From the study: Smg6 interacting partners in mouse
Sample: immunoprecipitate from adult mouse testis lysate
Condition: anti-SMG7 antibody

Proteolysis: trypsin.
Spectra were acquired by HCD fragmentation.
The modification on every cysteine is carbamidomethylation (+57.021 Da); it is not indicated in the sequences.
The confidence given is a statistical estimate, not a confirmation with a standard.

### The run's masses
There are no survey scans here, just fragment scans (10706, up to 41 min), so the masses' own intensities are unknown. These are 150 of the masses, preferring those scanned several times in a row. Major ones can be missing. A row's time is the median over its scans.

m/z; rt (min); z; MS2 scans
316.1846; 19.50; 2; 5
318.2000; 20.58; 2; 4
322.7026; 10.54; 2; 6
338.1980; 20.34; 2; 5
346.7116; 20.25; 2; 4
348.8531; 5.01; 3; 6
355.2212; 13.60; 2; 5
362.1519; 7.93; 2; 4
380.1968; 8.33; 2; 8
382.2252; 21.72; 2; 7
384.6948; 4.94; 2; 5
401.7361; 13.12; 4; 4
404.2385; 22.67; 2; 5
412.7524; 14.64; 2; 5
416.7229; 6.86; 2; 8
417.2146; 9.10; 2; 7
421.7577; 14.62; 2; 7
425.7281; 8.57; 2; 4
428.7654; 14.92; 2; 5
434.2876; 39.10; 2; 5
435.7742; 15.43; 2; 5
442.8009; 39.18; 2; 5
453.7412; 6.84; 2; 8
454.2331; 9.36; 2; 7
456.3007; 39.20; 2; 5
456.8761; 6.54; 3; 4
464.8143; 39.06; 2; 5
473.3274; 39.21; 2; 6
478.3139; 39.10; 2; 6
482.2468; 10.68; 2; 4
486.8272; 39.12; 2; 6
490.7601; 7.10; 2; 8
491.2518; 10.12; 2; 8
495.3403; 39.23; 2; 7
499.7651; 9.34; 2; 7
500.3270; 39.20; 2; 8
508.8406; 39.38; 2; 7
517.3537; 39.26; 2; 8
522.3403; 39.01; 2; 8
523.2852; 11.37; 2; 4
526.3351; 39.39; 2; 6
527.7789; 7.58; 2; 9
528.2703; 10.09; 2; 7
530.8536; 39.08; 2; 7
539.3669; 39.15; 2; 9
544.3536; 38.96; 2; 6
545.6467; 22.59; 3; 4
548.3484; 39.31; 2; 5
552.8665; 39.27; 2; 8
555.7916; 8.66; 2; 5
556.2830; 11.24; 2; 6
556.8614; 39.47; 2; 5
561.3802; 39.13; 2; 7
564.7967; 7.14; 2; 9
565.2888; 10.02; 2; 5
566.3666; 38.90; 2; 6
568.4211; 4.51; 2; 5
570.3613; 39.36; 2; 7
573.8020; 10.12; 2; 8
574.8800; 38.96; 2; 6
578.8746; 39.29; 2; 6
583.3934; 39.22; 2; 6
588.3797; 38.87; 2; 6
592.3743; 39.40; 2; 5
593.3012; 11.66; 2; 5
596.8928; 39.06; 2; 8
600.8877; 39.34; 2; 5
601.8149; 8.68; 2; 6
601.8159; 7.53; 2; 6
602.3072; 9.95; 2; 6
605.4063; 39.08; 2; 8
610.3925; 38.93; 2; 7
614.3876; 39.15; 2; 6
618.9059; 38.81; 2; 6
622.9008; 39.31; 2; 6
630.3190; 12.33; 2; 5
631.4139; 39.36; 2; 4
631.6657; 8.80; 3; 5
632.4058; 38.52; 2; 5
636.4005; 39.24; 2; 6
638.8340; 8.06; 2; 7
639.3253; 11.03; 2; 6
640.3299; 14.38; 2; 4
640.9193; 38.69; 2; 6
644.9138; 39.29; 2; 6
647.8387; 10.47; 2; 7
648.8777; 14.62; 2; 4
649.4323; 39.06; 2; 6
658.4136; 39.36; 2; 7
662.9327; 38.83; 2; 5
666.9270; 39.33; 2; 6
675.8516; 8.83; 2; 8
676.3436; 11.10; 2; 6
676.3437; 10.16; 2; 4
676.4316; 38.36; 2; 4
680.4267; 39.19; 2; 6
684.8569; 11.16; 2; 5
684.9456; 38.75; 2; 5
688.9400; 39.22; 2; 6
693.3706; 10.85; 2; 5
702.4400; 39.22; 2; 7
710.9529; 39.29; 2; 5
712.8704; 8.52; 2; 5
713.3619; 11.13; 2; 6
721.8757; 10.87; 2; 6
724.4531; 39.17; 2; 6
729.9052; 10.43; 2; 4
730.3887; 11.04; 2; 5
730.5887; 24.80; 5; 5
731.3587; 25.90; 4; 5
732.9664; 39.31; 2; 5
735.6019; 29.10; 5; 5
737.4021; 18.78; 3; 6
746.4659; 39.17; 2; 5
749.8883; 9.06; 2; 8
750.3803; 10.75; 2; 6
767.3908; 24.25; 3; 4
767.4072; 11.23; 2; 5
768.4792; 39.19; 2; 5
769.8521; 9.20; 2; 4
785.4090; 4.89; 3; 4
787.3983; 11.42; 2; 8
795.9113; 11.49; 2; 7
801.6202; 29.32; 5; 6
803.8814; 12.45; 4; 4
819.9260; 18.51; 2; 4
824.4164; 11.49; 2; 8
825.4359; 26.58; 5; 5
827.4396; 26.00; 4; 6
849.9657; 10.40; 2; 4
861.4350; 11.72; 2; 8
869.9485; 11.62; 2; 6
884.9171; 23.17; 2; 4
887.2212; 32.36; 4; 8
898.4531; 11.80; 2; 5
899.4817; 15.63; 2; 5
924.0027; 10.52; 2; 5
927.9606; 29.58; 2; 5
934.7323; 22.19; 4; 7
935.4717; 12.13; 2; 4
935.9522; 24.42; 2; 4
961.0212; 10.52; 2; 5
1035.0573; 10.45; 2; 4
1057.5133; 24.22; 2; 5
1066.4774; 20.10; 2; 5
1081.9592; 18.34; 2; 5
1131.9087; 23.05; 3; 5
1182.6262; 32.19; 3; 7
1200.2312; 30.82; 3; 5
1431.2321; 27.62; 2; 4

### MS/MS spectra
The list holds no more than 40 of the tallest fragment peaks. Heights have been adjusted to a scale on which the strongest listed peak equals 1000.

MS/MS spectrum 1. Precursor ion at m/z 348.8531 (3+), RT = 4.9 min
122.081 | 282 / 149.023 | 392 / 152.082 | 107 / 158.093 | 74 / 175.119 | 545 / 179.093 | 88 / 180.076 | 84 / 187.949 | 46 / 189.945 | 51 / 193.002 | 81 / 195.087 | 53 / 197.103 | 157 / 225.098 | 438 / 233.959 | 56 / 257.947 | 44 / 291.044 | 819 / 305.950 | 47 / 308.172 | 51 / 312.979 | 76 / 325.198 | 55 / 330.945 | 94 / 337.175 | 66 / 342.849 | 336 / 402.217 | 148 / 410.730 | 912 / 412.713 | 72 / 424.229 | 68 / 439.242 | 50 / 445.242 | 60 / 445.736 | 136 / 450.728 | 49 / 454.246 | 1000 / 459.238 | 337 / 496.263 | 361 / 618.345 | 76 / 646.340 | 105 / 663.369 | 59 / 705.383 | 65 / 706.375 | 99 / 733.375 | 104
Match: HSPARPSHR
P(correct): 0.99
From: Nuclear transition protein 2 (Tnp2, P11378)
Marked peaks: 175.119 = y1 | 496.263 = y4 | 410.730 = y7^2 | 454.246 = y8^2 | 225.098 = b2 | 646.340 = b6 | 733.375 = b7 | 158.093 = y1-NH3 | 706.375 = y6-NH3 | 402.217 = y7-NH3^2 | 445.242 = y8-H2O^2 | 445.736 = y8-NH3^2 | 197.103 = a2 | 618.345 = a6 | 705.383 = a7 | 342.849 = p-H2O^3 | 325.198 = int PAR

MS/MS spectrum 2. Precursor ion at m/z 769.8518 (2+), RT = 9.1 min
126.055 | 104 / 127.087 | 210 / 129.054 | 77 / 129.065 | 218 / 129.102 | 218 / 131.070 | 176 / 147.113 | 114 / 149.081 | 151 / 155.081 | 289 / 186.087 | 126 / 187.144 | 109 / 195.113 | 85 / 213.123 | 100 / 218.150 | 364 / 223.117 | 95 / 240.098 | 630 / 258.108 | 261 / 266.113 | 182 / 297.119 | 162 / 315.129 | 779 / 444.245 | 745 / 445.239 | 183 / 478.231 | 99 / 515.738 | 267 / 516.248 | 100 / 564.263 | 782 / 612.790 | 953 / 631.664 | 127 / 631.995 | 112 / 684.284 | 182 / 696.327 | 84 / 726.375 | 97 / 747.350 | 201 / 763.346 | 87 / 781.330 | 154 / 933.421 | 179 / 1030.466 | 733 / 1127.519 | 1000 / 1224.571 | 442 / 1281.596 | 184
Match: (ac)-SQGPPPGESSEPEAK
P(correct): 0.99
From: Nonsense-mediated mRNA decay factor SMG5 (Smg5, Q6ZPY2)
Marked peaks: 147.113 = y1 | 218.150 = y2 | 444.245 = y4 | 747.350 = y7 | 933.421 = y9 | 1030.466 = y10 | 515.738 = y10^2 | 1127.519 = y11 | 564.263 = y11^2 | 1224.571 = y12 | 612.790 = y12^2 | 1281.596 = y13 | 258.108 = b2 | 315.129 = b3 | 129.102 = y1-H2O | 696.327 = y14-H2O^2 | 240.098 = b2-H2O | 297.119 = b3-H2O | 127.087 = int GP-CO | 155.081 = int GP | 186.087 = int QG | 195.113 = int PP | 478.231 = int PPPGE

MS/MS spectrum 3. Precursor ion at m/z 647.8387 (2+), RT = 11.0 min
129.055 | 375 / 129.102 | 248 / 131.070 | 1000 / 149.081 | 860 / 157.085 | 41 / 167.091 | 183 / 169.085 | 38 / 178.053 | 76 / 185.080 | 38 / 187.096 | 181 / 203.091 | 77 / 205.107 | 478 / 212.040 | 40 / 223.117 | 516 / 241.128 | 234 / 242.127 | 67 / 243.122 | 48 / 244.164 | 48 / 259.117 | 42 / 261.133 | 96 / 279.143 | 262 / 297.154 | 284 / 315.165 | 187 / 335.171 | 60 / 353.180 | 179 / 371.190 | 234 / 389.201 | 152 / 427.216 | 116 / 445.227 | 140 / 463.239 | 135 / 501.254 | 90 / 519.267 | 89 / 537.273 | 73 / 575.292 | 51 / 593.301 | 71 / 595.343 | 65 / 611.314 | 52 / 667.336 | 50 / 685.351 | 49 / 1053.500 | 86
Match: LKSTCIYGGAPK
P(correct): 0.60
From: Probable ATP-dependent RNA helicase DDX5 (Ddx5, Q61656) (or a close relative), if the peptide is right
Marked peaks: 244.164 = y2 | 1053.500 = y10 | 129.102 = y1-H2O | 575.292 = y6-NH3

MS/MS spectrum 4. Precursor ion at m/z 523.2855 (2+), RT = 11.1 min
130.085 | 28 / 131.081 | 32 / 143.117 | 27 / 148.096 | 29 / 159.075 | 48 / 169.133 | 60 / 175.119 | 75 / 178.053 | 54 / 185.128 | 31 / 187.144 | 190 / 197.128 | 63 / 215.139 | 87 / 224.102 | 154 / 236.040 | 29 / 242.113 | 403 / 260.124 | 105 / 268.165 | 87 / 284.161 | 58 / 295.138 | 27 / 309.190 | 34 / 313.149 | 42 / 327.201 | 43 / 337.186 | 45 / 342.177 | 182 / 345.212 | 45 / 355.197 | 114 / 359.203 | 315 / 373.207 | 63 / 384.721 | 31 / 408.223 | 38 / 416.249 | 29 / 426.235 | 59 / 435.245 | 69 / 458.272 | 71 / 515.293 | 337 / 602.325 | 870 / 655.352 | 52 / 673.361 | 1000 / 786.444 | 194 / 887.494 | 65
Match: ASTLASGVPSR
P(correct): 0.99
Marked peaks: 175.119 = y1 | 359.203 = y3 | 458.272 = y4 | 515.293 = y5 | 602.325 = y6 | 673.361 = y7 | 337.186 = y7^2 | 786.444 = y8 | 887.494 = y9 | 159.075 = b2 | 260.124 = b3 | 373.207 = b4 | 342.177 = y3-NH3 | 655.352 = y7-H2O | 384.721 = y8-H2O^2 | 435.245 = y9-H2O^2 | 242.113 = b3-H2O | 355.197 = b4-H2O | 426.235 = b5-H2O | 131.081 = a2 | 345.212 = a4 | 169.133 = int VP-CO | 185.128 = int LA | 187.144 = int TL-CO | 197.128 = int VP | 215.139 = int TL | 284.161 = int VPS

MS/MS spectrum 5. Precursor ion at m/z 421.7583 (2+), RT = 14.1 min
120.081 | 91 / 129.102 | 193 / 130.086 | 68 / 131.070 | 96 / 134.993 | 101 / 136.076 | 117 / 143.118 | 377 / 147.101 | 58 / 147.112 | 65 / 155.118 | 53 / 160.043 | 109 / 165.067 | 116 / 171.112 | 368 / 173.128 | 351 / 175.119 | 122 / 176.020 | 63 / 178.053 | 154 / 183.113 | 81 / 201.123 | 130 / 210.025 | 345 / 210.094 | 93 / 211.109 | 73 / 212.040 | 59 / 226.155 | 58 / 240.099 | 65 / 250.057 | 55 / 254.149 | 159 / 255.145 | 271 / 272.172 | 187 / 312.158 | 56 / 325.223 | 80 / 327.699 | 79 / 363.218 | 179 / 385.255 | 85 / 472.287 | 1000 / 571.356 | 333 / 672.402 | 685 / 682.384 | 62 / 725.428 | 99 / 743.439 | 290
Match: VATVSLPR
P(correct): 0.99
From: Trypsin (P00761, Sus scrofa), a common contaminant
Marked peaks: 175.119 = y1 | 272.172 = y2 | 385.255 = y3 | 472.287 = y4 | 672.402 = y6 | 743.439 = y7 | 171.112 = b2 | 255.145 = y2-NH3 | 327.699 = y6-H2O^2 | 725.428 = y7-H2O | 363.218 = y7-H2O^2 | 254.149 = b3-H2O | 143.118 = a2 | 173.128 = int TV-CO | 183.113 = int TV-H2O | 201.123 = int TV

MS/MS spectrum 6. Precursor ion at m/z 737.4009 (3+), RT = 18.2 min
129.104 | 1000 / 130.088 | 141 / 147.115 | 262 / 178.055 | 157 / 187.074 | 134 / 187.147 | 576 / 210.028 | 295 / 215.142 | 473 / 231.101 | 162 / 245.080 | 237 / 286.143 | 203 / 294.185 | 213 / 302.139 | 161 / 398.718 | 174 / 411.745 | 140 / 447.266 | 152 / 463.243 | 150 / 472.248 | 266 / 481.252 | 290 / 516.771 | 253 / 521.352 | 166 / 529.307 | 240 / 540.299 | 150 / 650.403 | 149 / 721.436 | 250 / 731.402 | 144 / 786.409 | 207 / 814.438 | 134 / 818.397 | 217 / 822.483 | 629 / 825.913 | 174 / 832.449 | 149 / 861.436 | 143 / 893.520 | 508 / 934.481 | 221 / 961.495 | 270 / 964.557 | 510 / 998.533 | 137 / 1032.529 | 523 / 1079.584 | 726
Match: TLKGETTTEAVDAATAEKVFK
P(correct): 0.90
From: Immunoglobulin G-binding protein G (spg, P06654, Streptococcus sp.), a common contaminant
Marked peaks: 147.115 = y1 | 294.185 = y2 | 521.352 = y4 | 721.436 = y6 | 822.483 = y7 | 411.745 = y7^2 | 893.520 = y8 | 447.266 = y8^2 | 964.557 = y9 | 1079.584 = y10 | 540.299 = y10^2 | 934.481 = y18^2 | 998.533 = y19^2 | 215.142 = b2 | 529.307 = b5 | 731.402 = b7 | 832.449 = b8 | 961.495 = b9 | 481.252 = b9^2 | 1032.529 = b10 | 516.771 = b10^2 | 129.104 = y1-H2O | 130.088 = y1-NH3 | 814.438 = b8-H2O | 472.248 = b9-H2O^2 | 187.147 = a2 | 187.074 = int GE | 231.101 = int ET | 286.143 = int AVD | 302.139 = int TEA

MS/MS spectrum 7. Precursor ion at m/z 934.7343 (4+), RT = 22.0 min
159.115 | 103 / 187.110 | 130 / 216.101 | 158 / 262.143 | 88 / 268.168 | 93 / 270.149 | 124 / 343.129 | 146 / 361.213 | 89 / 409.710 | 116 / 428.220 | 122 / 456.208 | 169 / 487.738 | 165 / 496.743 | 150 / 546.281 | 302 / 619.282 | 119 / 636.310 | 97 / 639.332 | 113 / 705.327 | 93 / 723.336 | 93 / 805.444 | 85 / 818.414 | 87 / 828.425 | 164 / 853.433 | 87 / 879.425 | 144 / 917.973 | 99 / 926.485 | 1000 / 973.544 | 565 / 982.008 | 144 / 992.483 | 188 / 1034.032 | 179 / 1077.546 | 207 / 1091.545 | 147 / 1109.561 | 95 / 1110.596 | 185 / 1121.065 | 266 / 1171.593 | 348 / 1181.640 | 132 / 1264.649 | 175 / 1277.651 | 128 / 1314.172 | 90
Match: QSSGLYSLSSVVSVTSSSQPVTCNVAHPATNTKVDK
P(correct): 0.90
Marked peaks: 262.143 = y2 | 361.213 = y3 | 805.444 = y7 | 973.544 = y9 | 1110.596 = y10 | 1181.640 = y11 | 828.425 = y15^2 | 926.485 = y17^2 | 1034.032 = y19^2 | 1077.546 = y20^2 | 1121.065 = y21^2 | 1171.593 = y22^2 | 1264.649 = y24^2 | 1314.172 = y25^2 | 216.101 = b2 | 636.310 = b6 | 723.336 = b7 | 1109.561 = b11 | 917.973 = y17-NH3^2 | 982.008 = y18-NH3^2 | 343.129 = b4-NH3 | 456.208 = b5-NH3 | 619.282 = b6-NH3 | 705.327 = b7-H2O | 818.414 = b8-H2O | 992.483 = b10-H2O | 1091.545 = b11-H2O | 1277.651 = b13-H2O | 159.115 = int SV-CO | 187.110 = int SV | 270.149 = int PAT

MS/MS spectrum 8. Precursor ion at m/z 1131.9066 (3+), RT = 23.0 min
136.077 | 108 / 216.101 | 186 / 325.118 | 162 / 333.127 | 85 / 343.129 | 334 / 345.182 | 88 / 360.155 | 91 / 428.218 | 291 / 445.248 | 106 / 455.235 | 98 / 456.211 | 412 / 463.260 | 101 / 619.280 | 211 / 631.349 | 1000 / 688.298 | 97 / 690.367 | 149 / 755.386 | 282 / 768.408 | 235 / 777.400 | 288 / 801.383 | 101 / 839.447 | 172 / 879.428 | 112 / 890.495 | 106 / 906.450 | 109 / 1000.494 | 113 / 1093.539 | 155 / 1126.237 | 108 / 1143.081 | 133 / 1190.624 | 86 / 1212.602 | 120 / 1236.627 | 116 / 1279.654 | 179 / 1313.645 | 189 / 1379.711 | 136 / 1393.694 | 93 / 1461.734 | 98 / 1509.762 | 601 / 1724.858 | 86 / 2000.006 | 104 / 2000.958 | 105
Against scan 7, the neutral mass is about 342.21 Da lighter. Recurring here: scan 7's b2. Moved by the same mass, divided by the ion's charge: that scan's y9 to 631.349 (y6 here), y11 to 839.447 (y8 here), y17^2 to 755.386 (y14^2 here), y20^2 to 906.450 (y17^2 here), y22^2 to 1000.494 (y19^2 here).
Match: QSSGLYSLSSVVSVTSSSQPVTCNVAHPATNTK
P(correct): 0.90
Marked peaks: 463.260 = y4 | 631.349 = y6 | 768.408 = y7 | 839.447 = y8 | 1212.602 = y11 | 1313.645 = y12 | 1509.762 = y14 | 755.386 = y14^2 | 1724.858 = y16 | 906.450 = y17^2 | 1000.494 = y19^2 | 1093.539 = y21^2 | 1143.081 = y22^2 | 1279.654 = y25^2 | 1379.711 = y27^2 | 216.101 = b2 | 360.155 = b4 | 345.182 = y3-NH3 | 445.248 = y4-H2O | 343.129 = b4-NH3 | 455.235 = b5-H2O | 456.211 = b5-NH3 | 619.280 = b6-NH3 | 1190.624 = b12-H2O | 1126.237 = p-NH3^3 | 136.077 = imm Y

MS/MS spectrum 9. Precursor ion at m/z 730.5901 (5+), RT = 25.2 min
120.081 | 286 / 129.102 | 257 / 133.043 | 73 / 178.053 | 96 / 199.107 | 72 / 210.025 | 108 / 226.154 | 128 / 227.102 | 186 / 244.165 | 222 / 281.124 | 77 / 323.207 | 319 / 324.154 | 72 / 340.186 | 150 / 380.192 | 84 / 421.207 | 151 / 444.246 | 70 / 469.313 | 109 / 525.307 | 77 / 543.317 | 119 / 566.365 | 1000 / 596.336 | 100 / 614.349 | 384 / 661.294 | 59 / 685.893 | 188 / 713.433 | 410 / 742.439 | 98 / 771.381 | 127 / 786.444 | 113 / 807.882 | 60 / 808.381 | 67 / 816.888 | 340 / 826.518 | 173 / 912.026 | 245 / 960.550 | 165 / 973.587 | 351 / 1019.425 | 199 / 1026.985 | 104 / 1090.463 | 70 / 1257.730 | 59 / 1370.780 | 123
Match: VDKTVAPSTCSKPTCPPPELLGGPSVFIFPPKPK
P(correct): 0.90
Marked peaks: 244.165 = y2 | 469.313 = y4 | 566.365 = y5 | 713.433 = y6 | 826.518 = y7 | 973.587 = y8 | 1370.780 = y13 | 685.893 = y13^2 | 742.439 = y14^2 | 912.026 = y17^2 | 960.550 = y18^2 | 444.246 = b4 | 543.317 = b5 | 614.349 = b6 | 816.888 = b15^2 | 1026.985 = b19^2 | 129.102 = y1-H2O | 226.154 = y2-H2O | 525.307 = b5-H2O | 596.336 = b6-H2O | 807.882 = b15-H2O^2 | 808.381 = b15-NH3^2 | 199.107 = int PT | 227.102 = int PE | 323.207 = int PPK | 324.154 = int PPE | 340.186 = int PEL | 421.207 = int PPPE | 661.294 = int PSTCSK | 120.081 = imm F | 133.043 = imm C(cam)

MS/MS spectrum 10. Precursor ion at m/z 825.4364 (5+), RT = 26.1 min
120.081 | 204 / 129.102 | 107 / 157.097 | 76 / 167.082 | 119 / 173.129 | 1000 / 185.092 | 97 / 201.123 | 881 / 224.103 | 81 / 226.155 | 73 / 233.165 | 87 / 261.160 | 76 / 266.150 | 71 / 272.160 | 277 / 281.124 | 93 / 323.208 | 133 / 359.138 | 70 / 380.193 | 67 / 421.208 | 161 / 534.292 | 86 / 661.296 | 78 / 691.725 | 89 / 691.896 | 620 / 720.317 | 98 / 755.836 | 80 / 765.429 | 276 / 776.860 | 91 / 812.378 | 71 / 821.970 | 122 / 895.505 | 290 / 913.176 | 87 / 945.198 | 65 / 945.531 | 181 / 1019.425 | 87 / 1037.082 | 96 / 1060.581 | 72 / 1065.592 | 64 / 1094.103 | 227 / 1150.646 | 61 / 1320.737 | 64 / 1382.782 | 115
Match: TVAPSTCSKPTCPPPELLGGPSVFIFPPKPKDTLMISR
P(correct): 0.90
Marked peaks: 1060.581 = y9 | 1382.782 = y12 | 691.896 = y12^2 | 765.429 = y13^2 | 821.970 = y14^2 | 895.505 = y15^2 | 1037.082 = y18^2 | 691.725 = y18^3 | 1065.592 = y19^2 | 1094.103 = y20^2 | 1150.646 = y21^2 | 945.198 = y26^3 | 201.123 = b2 | 272.160 = b3 | 173.129 = a2 | 157.097 = int PS-CO | 167.082 = int PS-H2O | 185.092 = int PS | 226.155 = int KP | 233.165 = int FI-CO | 261.160 = int FI | 323.208 = int PPK | 359.138 = int PTC | 421.208 = int PPPE | 534.292 = int PPPEL | 661.296 = int PSTCSK | 120.081 = imm F | 945.531 = y26^3 isotope

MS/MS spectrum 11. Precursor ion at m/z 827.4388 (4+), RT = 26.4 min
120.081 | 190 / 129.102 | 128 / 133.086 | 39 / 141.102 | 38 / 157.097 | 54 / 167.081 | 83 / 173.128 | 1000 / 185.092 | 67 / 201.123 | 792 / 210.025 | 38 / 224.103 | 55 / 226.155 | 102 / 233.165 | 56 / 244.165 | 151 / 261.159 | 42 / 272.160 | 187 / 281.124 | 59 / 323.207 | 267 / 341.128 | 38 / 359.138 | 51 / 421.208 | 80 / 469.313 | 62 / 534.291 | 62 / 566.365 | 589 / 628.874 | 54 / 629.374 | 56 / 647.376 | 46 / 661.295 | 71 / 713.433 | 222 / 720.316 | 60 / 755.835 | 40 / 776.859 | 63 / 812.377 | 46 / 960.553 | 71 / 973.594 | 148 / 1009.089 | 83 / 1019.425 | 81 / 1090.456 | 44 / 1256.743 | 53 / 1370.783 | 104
Compared with scan 9, this peptide measures about 342.19 Da lighter. Recurring here: scan 9's y2, y4, y5, y6, y8, y13 and y18^2. Shifted by that mass: that scan's b5 to 201.123 (b2 here), b6 to 272.160 (b3 here).
Match: TVAPSTCSKPTCPPPELLGGPSVFIFPPKPK
P(correct): 0.90
Marked peaks: 244.165 = y2 | 469.313 = y4 | 566.365 = y5 | 713.433 = y6 | 973.594 = y8 | 1256.743 = y11 | 628.874 = y11^2 | 1370.783 = y13 | 960.553 = y18^2 | 201.123 = b2 | 272.160 = b3 | 129.102 = y1-H2O | 226.155 = y2-H2O | 173.128 = a2 | 157.097 = int PS-CO | 167.081 = int PS-H2O | 185.092 = int PS | 233.165 = int FI-CO | 261.159 = int FI | 323.207 = int PPK | 341.128 = int PTC-H2O | 359.138 = int PTC | 421.208 = int PPPE | 534.291 = int PPPEL | 647.376 = int PPPELL | 661.295 = int PSTCSK | 120.081 = imm F | 629.374 = y11^2 isotope

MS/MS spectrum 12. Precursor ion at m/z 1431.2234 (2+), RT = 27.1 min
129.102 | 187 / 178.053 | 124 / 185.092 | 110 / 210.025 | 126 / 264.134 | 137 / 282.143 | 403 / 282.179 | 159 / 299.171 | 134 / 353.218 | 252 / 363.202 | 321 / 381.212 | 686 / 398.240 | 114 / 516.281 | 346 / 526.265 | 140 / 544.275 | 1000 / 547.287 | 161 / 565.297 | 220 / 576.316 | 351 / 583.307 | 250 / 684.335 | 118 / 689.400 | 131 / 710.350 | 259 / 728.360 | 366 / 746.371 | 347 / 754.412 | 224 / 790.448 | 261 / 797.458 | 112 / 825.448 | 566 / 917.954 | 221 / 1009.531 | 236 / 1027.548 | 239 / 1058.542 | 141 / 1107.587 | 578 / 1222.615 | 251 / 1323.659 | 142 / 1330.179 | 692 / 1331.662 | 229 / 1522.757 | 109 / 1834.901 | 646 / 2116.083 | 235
Match: TTPPSVYPLAPGSAAQTN(deam)SMVTLGCLVK
P(correct): 0.90
From: Ig gamma-1 chain C region, membrane-bound form (Ighg1, P01869)
Marked peaks: 576.316 = y5 | 689.400 = y6 | 790.448 = y7 | 1107.587 = y10 | 1222.615 = y11 | 1323.659 = y12 | 1522.757 = y14 | 1834.901 = y18 | 917.954 = y18^2 | 2116.083 = y21 | 1058.542 = y21^2 | 1330.179 = y26^2 | 583.307 = b6 | 746.371 = b7 | 1027.548 = b10 | 129.102 = y1-H2O | 185.092 = b2-H2O | 282.143 = b3-H2O | 565.297 = b6-H2O | 728.360 = b7-H2O | 1009.531 = b10-H2O | 282.179 = int PLA | 381.212 = int PPSV | 544.275 = int PPSVY

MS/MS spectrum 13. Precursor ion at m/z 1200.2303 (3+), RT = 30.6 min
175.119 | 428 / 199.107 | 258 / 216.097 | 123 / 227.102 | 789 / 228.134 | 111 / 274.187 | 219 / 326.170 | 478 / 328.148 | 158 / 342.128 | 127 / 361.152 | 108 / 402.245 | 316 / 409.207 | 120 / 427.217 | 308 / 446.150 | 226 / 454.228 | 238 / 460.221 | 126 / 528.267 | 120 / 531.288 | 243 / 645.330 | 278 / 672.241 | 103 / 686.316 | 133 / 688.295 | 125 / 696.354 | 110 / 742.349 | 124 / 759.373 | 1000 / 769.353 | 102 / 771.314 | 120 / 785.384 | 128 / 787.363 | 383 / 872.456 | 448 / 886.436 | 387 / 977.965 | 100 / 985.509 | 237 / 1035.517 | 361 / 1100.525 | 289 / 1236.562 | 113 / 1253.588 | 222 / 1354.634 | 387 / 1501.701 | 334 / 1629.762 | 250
Match: TPEVTCVVVDVSQDDPEVQFTW(diox)YINNEQVR
P(correct): 0.90
Marked peaks: 175.119 = y1 | 274.187 = y2 | 402.245 = y3 | 531.288 = y4 | 645.330 = y5 | 759.373 = y6 | 872.456 = y7 | 1035.517 = y8 | 1253.588 = y9 | 1354.634 = y10 | 1501.701 = y11 | 1629.762 = y12 | 977.965 = y15^2 | 199.107 = b2 | 328.148 = b3 | 427.217 = b4 | 528.267 = b5 | 688.295 = b6 | 787.363 = b7 | 886.436 = b8 | 1100.525 = b10 | 742.349 = y6-NH3 | 1236.562 = y9-NH3 | 409.207 = b4-H2O | 769.353 = b7-H2O | 216.097 = int SQ | 227.102 = int PE | 228.134 = int VQ | 326.170 = int PEV | 342.128 = int DPE | 361.152 = int VTC | 446.150 = int SQDD | 454.228 = int PEVQ | 460.221 = int VTCV | 686.316 = int PEVTCV

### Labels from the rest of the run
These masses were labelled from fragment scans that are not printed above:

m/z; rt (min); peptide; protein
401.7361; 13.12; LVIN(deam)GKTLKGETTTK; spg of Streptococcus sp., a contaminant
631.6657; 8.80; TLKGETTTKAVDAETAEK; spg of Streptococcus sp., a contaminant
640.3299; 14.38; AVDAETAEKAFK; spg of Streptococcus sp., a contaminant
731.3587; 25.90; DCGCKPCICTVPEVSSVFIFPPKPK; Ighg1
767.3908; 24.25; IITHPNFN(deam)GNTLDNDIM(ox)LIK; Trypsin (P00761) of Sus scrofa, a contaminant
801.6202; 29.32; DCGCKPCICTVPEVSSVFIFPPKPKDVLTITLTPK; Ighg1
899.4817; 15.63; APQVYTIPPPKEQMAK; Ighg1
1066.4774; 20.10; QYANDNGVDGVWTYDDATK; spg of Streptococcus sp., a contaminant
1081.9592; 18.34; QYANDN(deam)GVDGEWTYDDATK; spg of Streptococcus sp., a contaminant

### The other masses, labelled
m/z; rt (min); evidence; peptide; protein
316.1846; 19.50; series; likely an ethoxylated polymer, in a series with steps of C2H4O; -
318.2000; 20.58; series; likely an ethoxylated polymer, in a series with steps of C2H4O; -
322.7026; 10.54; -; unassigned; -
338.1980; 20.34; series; likely an ethoxylated polymer, in a series with steps of C2H4O; -
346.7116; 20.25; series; likely an ethoxylated polymer, in a series with steps of C2H4O; -
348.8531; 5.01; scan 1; HSPARPSHR; Tnp2
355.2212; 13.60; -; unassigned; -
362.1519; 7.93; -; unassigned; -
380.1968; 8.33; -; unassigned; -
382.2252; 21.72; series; likely an ethoxylated polymer, in a series with steps of C2H4O; -
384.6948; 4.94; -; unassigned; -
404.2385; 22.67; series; likely an ethoxylated polymer, in a series with steps of C2H4O; -
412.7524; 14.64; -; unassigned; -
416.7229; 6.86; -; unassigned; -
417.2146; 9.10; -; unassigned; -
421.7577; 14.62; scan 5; VATVSLPR; Trypsin (P00761) of Sus scrofa, a contaminant
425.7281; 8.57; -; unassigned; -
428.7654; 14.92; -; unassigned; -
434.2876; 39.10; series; likely an ethoxylated polymer, in a series with steps of C2H4O; -
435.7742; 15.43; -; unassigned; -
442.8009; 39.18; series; likely an ethoxylated polymer, in a series with steps of C2H4O; -
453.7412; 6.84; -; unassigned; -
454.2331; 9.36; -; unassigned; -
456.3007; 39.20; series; likely an ethoxylated polymer, in a series with steps of C2H4O; -
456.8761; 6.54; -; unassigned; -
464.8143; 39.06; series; likely an ethoxylated polymer, in a series with steps of C2H4O; -
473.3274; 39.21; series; likely an ethoxylated polymer, in a series with steps of C2H4O; -
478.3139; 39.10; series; likely an ethoxylated polymer, in a series with steps of C2H4O; -
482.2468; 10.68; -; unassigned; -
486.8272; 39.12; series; likely an ethoxylated polymer, in a series with steps of C2H4O; -
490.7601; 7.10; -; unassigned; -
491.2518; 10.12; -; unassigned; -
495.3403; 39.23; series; likely an ethoxylated polymer, in a series with steps of C2H4O; -
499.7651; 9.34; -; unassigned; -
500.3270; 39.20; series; likely an ethoxylated polymer, in a series with steps of C2H4O; -
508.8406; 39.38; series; likely an ethoxylated polymer, in a series with steps of C2H4O; -
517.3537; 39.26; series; likely an ethoxylated polymer, in a series with steps of C2H4O; -
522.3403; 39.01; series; likely an ethoxylated polymer, in a series with steps of C2H4O; -
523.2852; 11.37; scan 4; ASTLASGVPSR; -
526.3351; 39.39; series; likely an ethoxylated polymer, in a series with steps of C2H4O; -
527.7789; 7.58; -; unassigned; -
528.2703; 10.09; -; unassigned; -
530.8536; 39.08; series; likely an ethoxylated polymer, in a series with steps of C2H4O; -
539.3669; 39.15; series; likely an ethoxylated polymer, in a series with steps of C2H4O; -
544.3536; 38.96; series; likely an ethoxylated polymer, in a series with steps of C2H4O; -
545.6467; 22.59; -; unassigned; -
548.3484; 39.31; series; likely an ethoxylated polymer, in a series with steps of C2H4O; -
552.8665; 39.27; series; likely an ethoxylated polymer, in a series with steps of C2H4O; -
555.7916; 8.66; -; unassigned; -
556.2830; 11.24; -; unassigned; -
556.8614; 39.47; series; likely an ethoxylated polymer, in a series with steps of C2H4O; -
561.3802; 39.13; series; likely an ethoxylated polymer, in a series with steps of C2H4O; -
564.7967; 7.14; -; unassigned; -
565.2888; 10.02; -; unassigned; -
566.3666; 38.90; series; likely an ethoxylated polymer, in a series with steps of C2H4O; -
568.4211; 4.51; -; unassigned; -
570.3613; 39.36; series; likely an ethoxylated polymer, in a series with steps of C2H4O; -
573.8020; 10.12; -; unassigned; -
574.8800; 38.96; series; likely an ethoxylated polymer, in a series with steps of C2H4O; -
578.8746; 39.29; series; likely an ethoxylated polymer, in a series with steps of C2H4O; -
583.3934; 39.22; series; likely an ethoxylated polymer, in a series with steps of C2H4O; -
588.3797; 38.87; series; likely an ethoxylated polymer, in a series with steps of C2H4O; -
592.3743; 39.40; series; likely an ethoxylated polymer, in a series with steps of C2H4O; -
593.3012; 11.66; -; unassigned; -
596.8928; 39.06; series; likely an ethoxylated polymer, in a series with steps of C2H4O; -
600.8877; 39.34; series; likely an ethoxylated polymer, in a series with steps of C2H4O; -
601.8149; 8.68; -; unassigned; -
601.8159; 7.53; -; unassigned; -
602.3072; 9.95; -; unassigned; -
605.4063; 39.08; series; likely an ethoxylated polymer, in a series with steps of C2H4O; -
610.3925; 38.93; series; likely an ethoxylated polymer, in a series with steps of C2H4O; -
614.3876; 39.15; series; likely an ethoxylated polymer, in a series with steps of C2H4O; -
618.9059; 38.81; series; likely an ethoxylated polymer, in a series with steps of C2H4O; -
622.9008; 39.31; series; likely an ethoxylated polymer, in a series with steps of C2H4O; -
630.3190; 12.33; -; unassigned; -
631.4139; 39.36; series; likely an ethoxylated polymer, in a series with steps of C2H4O; -
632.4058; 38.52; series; likely an ethoxylated polymer, in a series with steps of C2H4O; -
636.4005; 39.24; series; likely an ethoxylated polymer, in a series with steps of C2H4O; -
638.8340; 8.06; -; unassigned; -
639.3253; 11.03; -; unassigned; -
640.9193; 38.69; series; likely an ethoxylated polymer, in a series with steps of C2H4O; -
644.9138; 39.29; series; likely an ethoxylated polymer, in a series with steps of C2H4O; -
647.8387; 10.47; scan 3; LKSTCIYGGAPK (uncertain); Ddx5 (or a close relative), if the peptide is right
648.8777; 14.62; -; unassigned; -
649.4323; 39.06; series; likely an ethoxylated polymer, in a series with steps of C2H4O; -
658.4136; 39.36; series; likely an ethoxylated polymer, in a series with steps of C2H4O; -
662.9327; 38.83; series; likely an ethoxylated polymer, in a series with steps of C2H4O; -
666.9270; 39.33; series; likely an ethoxylated polymer, in a series with steps of C2H4O; -
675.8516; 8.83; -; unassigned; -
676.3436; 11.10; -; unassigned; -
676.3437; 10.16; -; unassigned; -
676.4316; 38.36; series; likely an ethoxylated polymer, in a series with steps of C2H4O; -
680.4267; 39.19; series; likely an ethoxylated polymer, in a series with steps of C2H4O; -
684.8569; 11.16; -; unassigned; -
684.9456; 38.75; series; likely an ethoxylated polymer, in a series with steps of C2H4O; -
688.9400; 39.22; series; likely an ethoxylated polymer, in a series with steps of C2H4O; -
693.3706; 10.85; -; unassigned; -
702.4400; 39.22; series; likely an ethoxylated polymer, in a series with steps of C2H4O; -
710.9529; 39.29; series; likely an ethoxylated polymer, in a series with steps of C2H4O; -
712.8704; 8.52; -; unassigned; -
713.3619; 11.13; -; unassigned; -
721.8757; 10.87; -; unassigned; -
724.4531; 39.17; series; likely an ethoxylated polymer, in a series with steps of C2H4O; -
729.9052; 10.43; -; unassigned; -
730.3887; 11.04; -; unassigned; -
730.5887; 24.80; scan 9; VDKTVAPSTCSKPTCPPPELLGGPSVFIFPPKPK; -
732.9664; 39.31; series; likely an ethoxylated polymer, in a series with steps of C2H4O; -
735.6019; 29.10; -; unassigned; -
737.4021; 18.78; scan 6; TLKGETTTEAVDAATAEKVFK; spg of Streptococcus sp., a contaminant
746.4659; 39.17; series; likely an ethoxylated polymer, in a series with steps of C2H4O; -
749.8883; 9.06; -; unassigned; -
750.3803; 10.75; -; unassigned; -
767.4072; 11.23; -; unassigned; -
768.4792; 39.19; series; likely an ethoxylated polymer, in a series with steps of C2H4O; -
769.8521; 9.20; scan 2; (ac)-SQGPPPGESSEPEAK; Smg5
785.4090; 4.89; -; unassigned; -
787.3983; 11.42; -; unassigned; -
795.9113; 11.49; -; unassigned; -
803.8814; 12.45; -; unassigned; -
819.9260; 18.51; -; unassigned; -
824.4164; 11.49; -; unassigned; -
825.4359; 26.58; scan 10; TVAPSTCSKPTCPPPELLGGPSVFIFPPKPKDTLMISR; -
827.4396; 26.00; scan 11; TVAPSTCSKPTCPPPELLGGPSVFIFPPKPK; -
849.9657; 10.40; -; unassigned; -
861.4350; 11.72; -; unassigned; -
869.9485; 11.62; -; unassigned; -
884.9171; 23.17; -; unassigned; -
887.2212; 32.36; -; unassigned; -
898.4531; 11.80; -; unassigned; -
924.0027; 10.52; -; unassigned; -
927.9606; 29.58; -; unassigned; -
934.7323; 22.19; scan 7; QSSGLYSLSSVVSVTSSSQPVTCNVAHPATNTKVDK; -
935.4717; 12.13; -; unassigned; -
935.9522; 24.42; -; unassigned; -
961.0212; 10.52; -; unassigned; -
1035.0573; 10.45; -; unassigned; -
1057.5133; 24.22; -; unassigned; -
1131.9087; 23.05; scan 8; QSSGLYSLSSVVSVTSSSQPVTCNVAHPATNTK; -
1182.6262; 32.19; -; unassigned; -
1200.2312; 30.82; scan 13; TPEVTCVVVDVSQDDPEVQFTW(diox)YINNEQVR; -
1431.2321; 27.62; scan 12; TTPPSVYPLAPGSAAQTN(deam)SMVTLGCLVK; Ighg1

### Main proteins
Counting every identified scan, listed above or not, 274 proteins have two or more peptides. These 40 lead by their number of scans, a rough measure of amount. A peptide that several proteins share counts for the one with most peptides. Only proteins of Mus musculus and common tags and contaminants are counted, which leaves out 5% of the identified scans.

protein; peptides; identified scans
Inositol 1,4,5-trisphosphate-gated calcium channel ITPR2 (Itpr2, Q9Z329); 174; 328
Myosin-11 (Myh11, O08638); 136; 217
Nonsense-mediated mRNA decay factor SMG7 (Smg7, Q5RJH6); 70; 217
Immunoglobulin G-binding protein G (spg, P06654, Streptococcus sp.), a common contaminant; 35; 142
Inositol 1,4,5-trisphosphate-gated calcium channel ITPR1 (Itpr1, P11881); 77; 127
Ig gamma-1 chain C region, membrane-bound form (Ighg1, P01869); 25; 100
Myosin-9 (Myh9, Q8VDD5); 77; 98
Heat shock-related 70 kDa protein 2 (Hspa2, P17156); 46; 90
Nonsense-mediated mRNA decay factor SMG5 (Smg5, Q6ZPY2); 38; 84
Trypsin (P00761, Sus scrofa), a common contaminant; 12; 77
Actin, cytoplasmic 2 (Actg1, P63260); 32; 76
RIKEN cDNA 4930407I10 gene (4930407I10Rik, D3Z5T8); 49; 69
Myosin-10 (Myh10, Q61879); 53; 63
Regulator of nonsense transcripts 1 (Upf1, Q9EPU0); 36; 47
Isoform 2 of Protein RUFY3 (Rufy3, Q9D394-2) (or a close relative); 34; 42
Keratin, type II cytoskeletal 1 (KRT1, P04264, Homo sapiens), a common contaminant; 28; 42
Anti-colorectal carcinoma light chain (Q7TS98); 17; 39
Polyadenylate-binding protein 1 (Pabpc1, P29341); 25; 38
Tubulin beta-4B chain (Tubb4b, P68372); 18; 38
Pyruvate dehydrogenase E1 component subunit alpha, testis-specific form, mitochondrial (Pdha2, P35487); 26; 37
Myosin light polypeptide 6 (Myl6, Q60605); 12; 36
Progranulin (Grn, P28798); 20; 35
Heat shock cognate 71 kDa protein (Hspa8, P63017); 25; 34
Ras-associating and dilute domain-containing protein (Radil, Q69Z89); 24; 32
Y-box-binding protein 2 (Ybx2, Q9Z2C8); 23; 32
Adenosylhomocysteinase (Ahcy, P50247); 19; 32
Dihydrolipoyllysine-residue acetyltransferase component of pyruvate dehydrogenase complex, mitochondrial (Dlat, Q8BMF4); 17; 30
Uncharacterized protein C1orf50 homolog (Q5EBG8); 13; 28
Paraspeckle component 1 (Pspc1, Q8R326); 22; 27
Vimentin (Vim, P20152); 22; 27
Rho GTPase-activating protein 29 (Arhgap29, Q8CGF1); 22; 26
Keratin, type I cytoskeletal 10 (KRT10, P13645, Homo sapiens), a common contaminant; 15; 26
Isoform 2 of Tropomyosin alpha-3 chain (Tpm3, P21107-2) (or a close relative); 20; 25
Tubulin alpha-1A chain (Tuba1a, P68369) (or a close relative); 16; 25
Albumin (ALB, P02769, Bos taurus), a common contaminant; 14; 22
Heterogeneous nuclear ribonucleoprotein M (Hnrnpm, Q9D0E1); 17; 21
Elongation factor 1-alpha 1 (Eef1a1, P10126); 15; 19
Large ribosomal subunit protein uL4 (Rpl4, Q9D8E6); 13; 18
Keratin, type I cytoskeletal 9 (KRT9, P35527, Homo sapiens), a common contaminant; 13; 17
Splicing factor, proline- and glutamine-rich (Sfpq, Q8VIJ6); 14; 16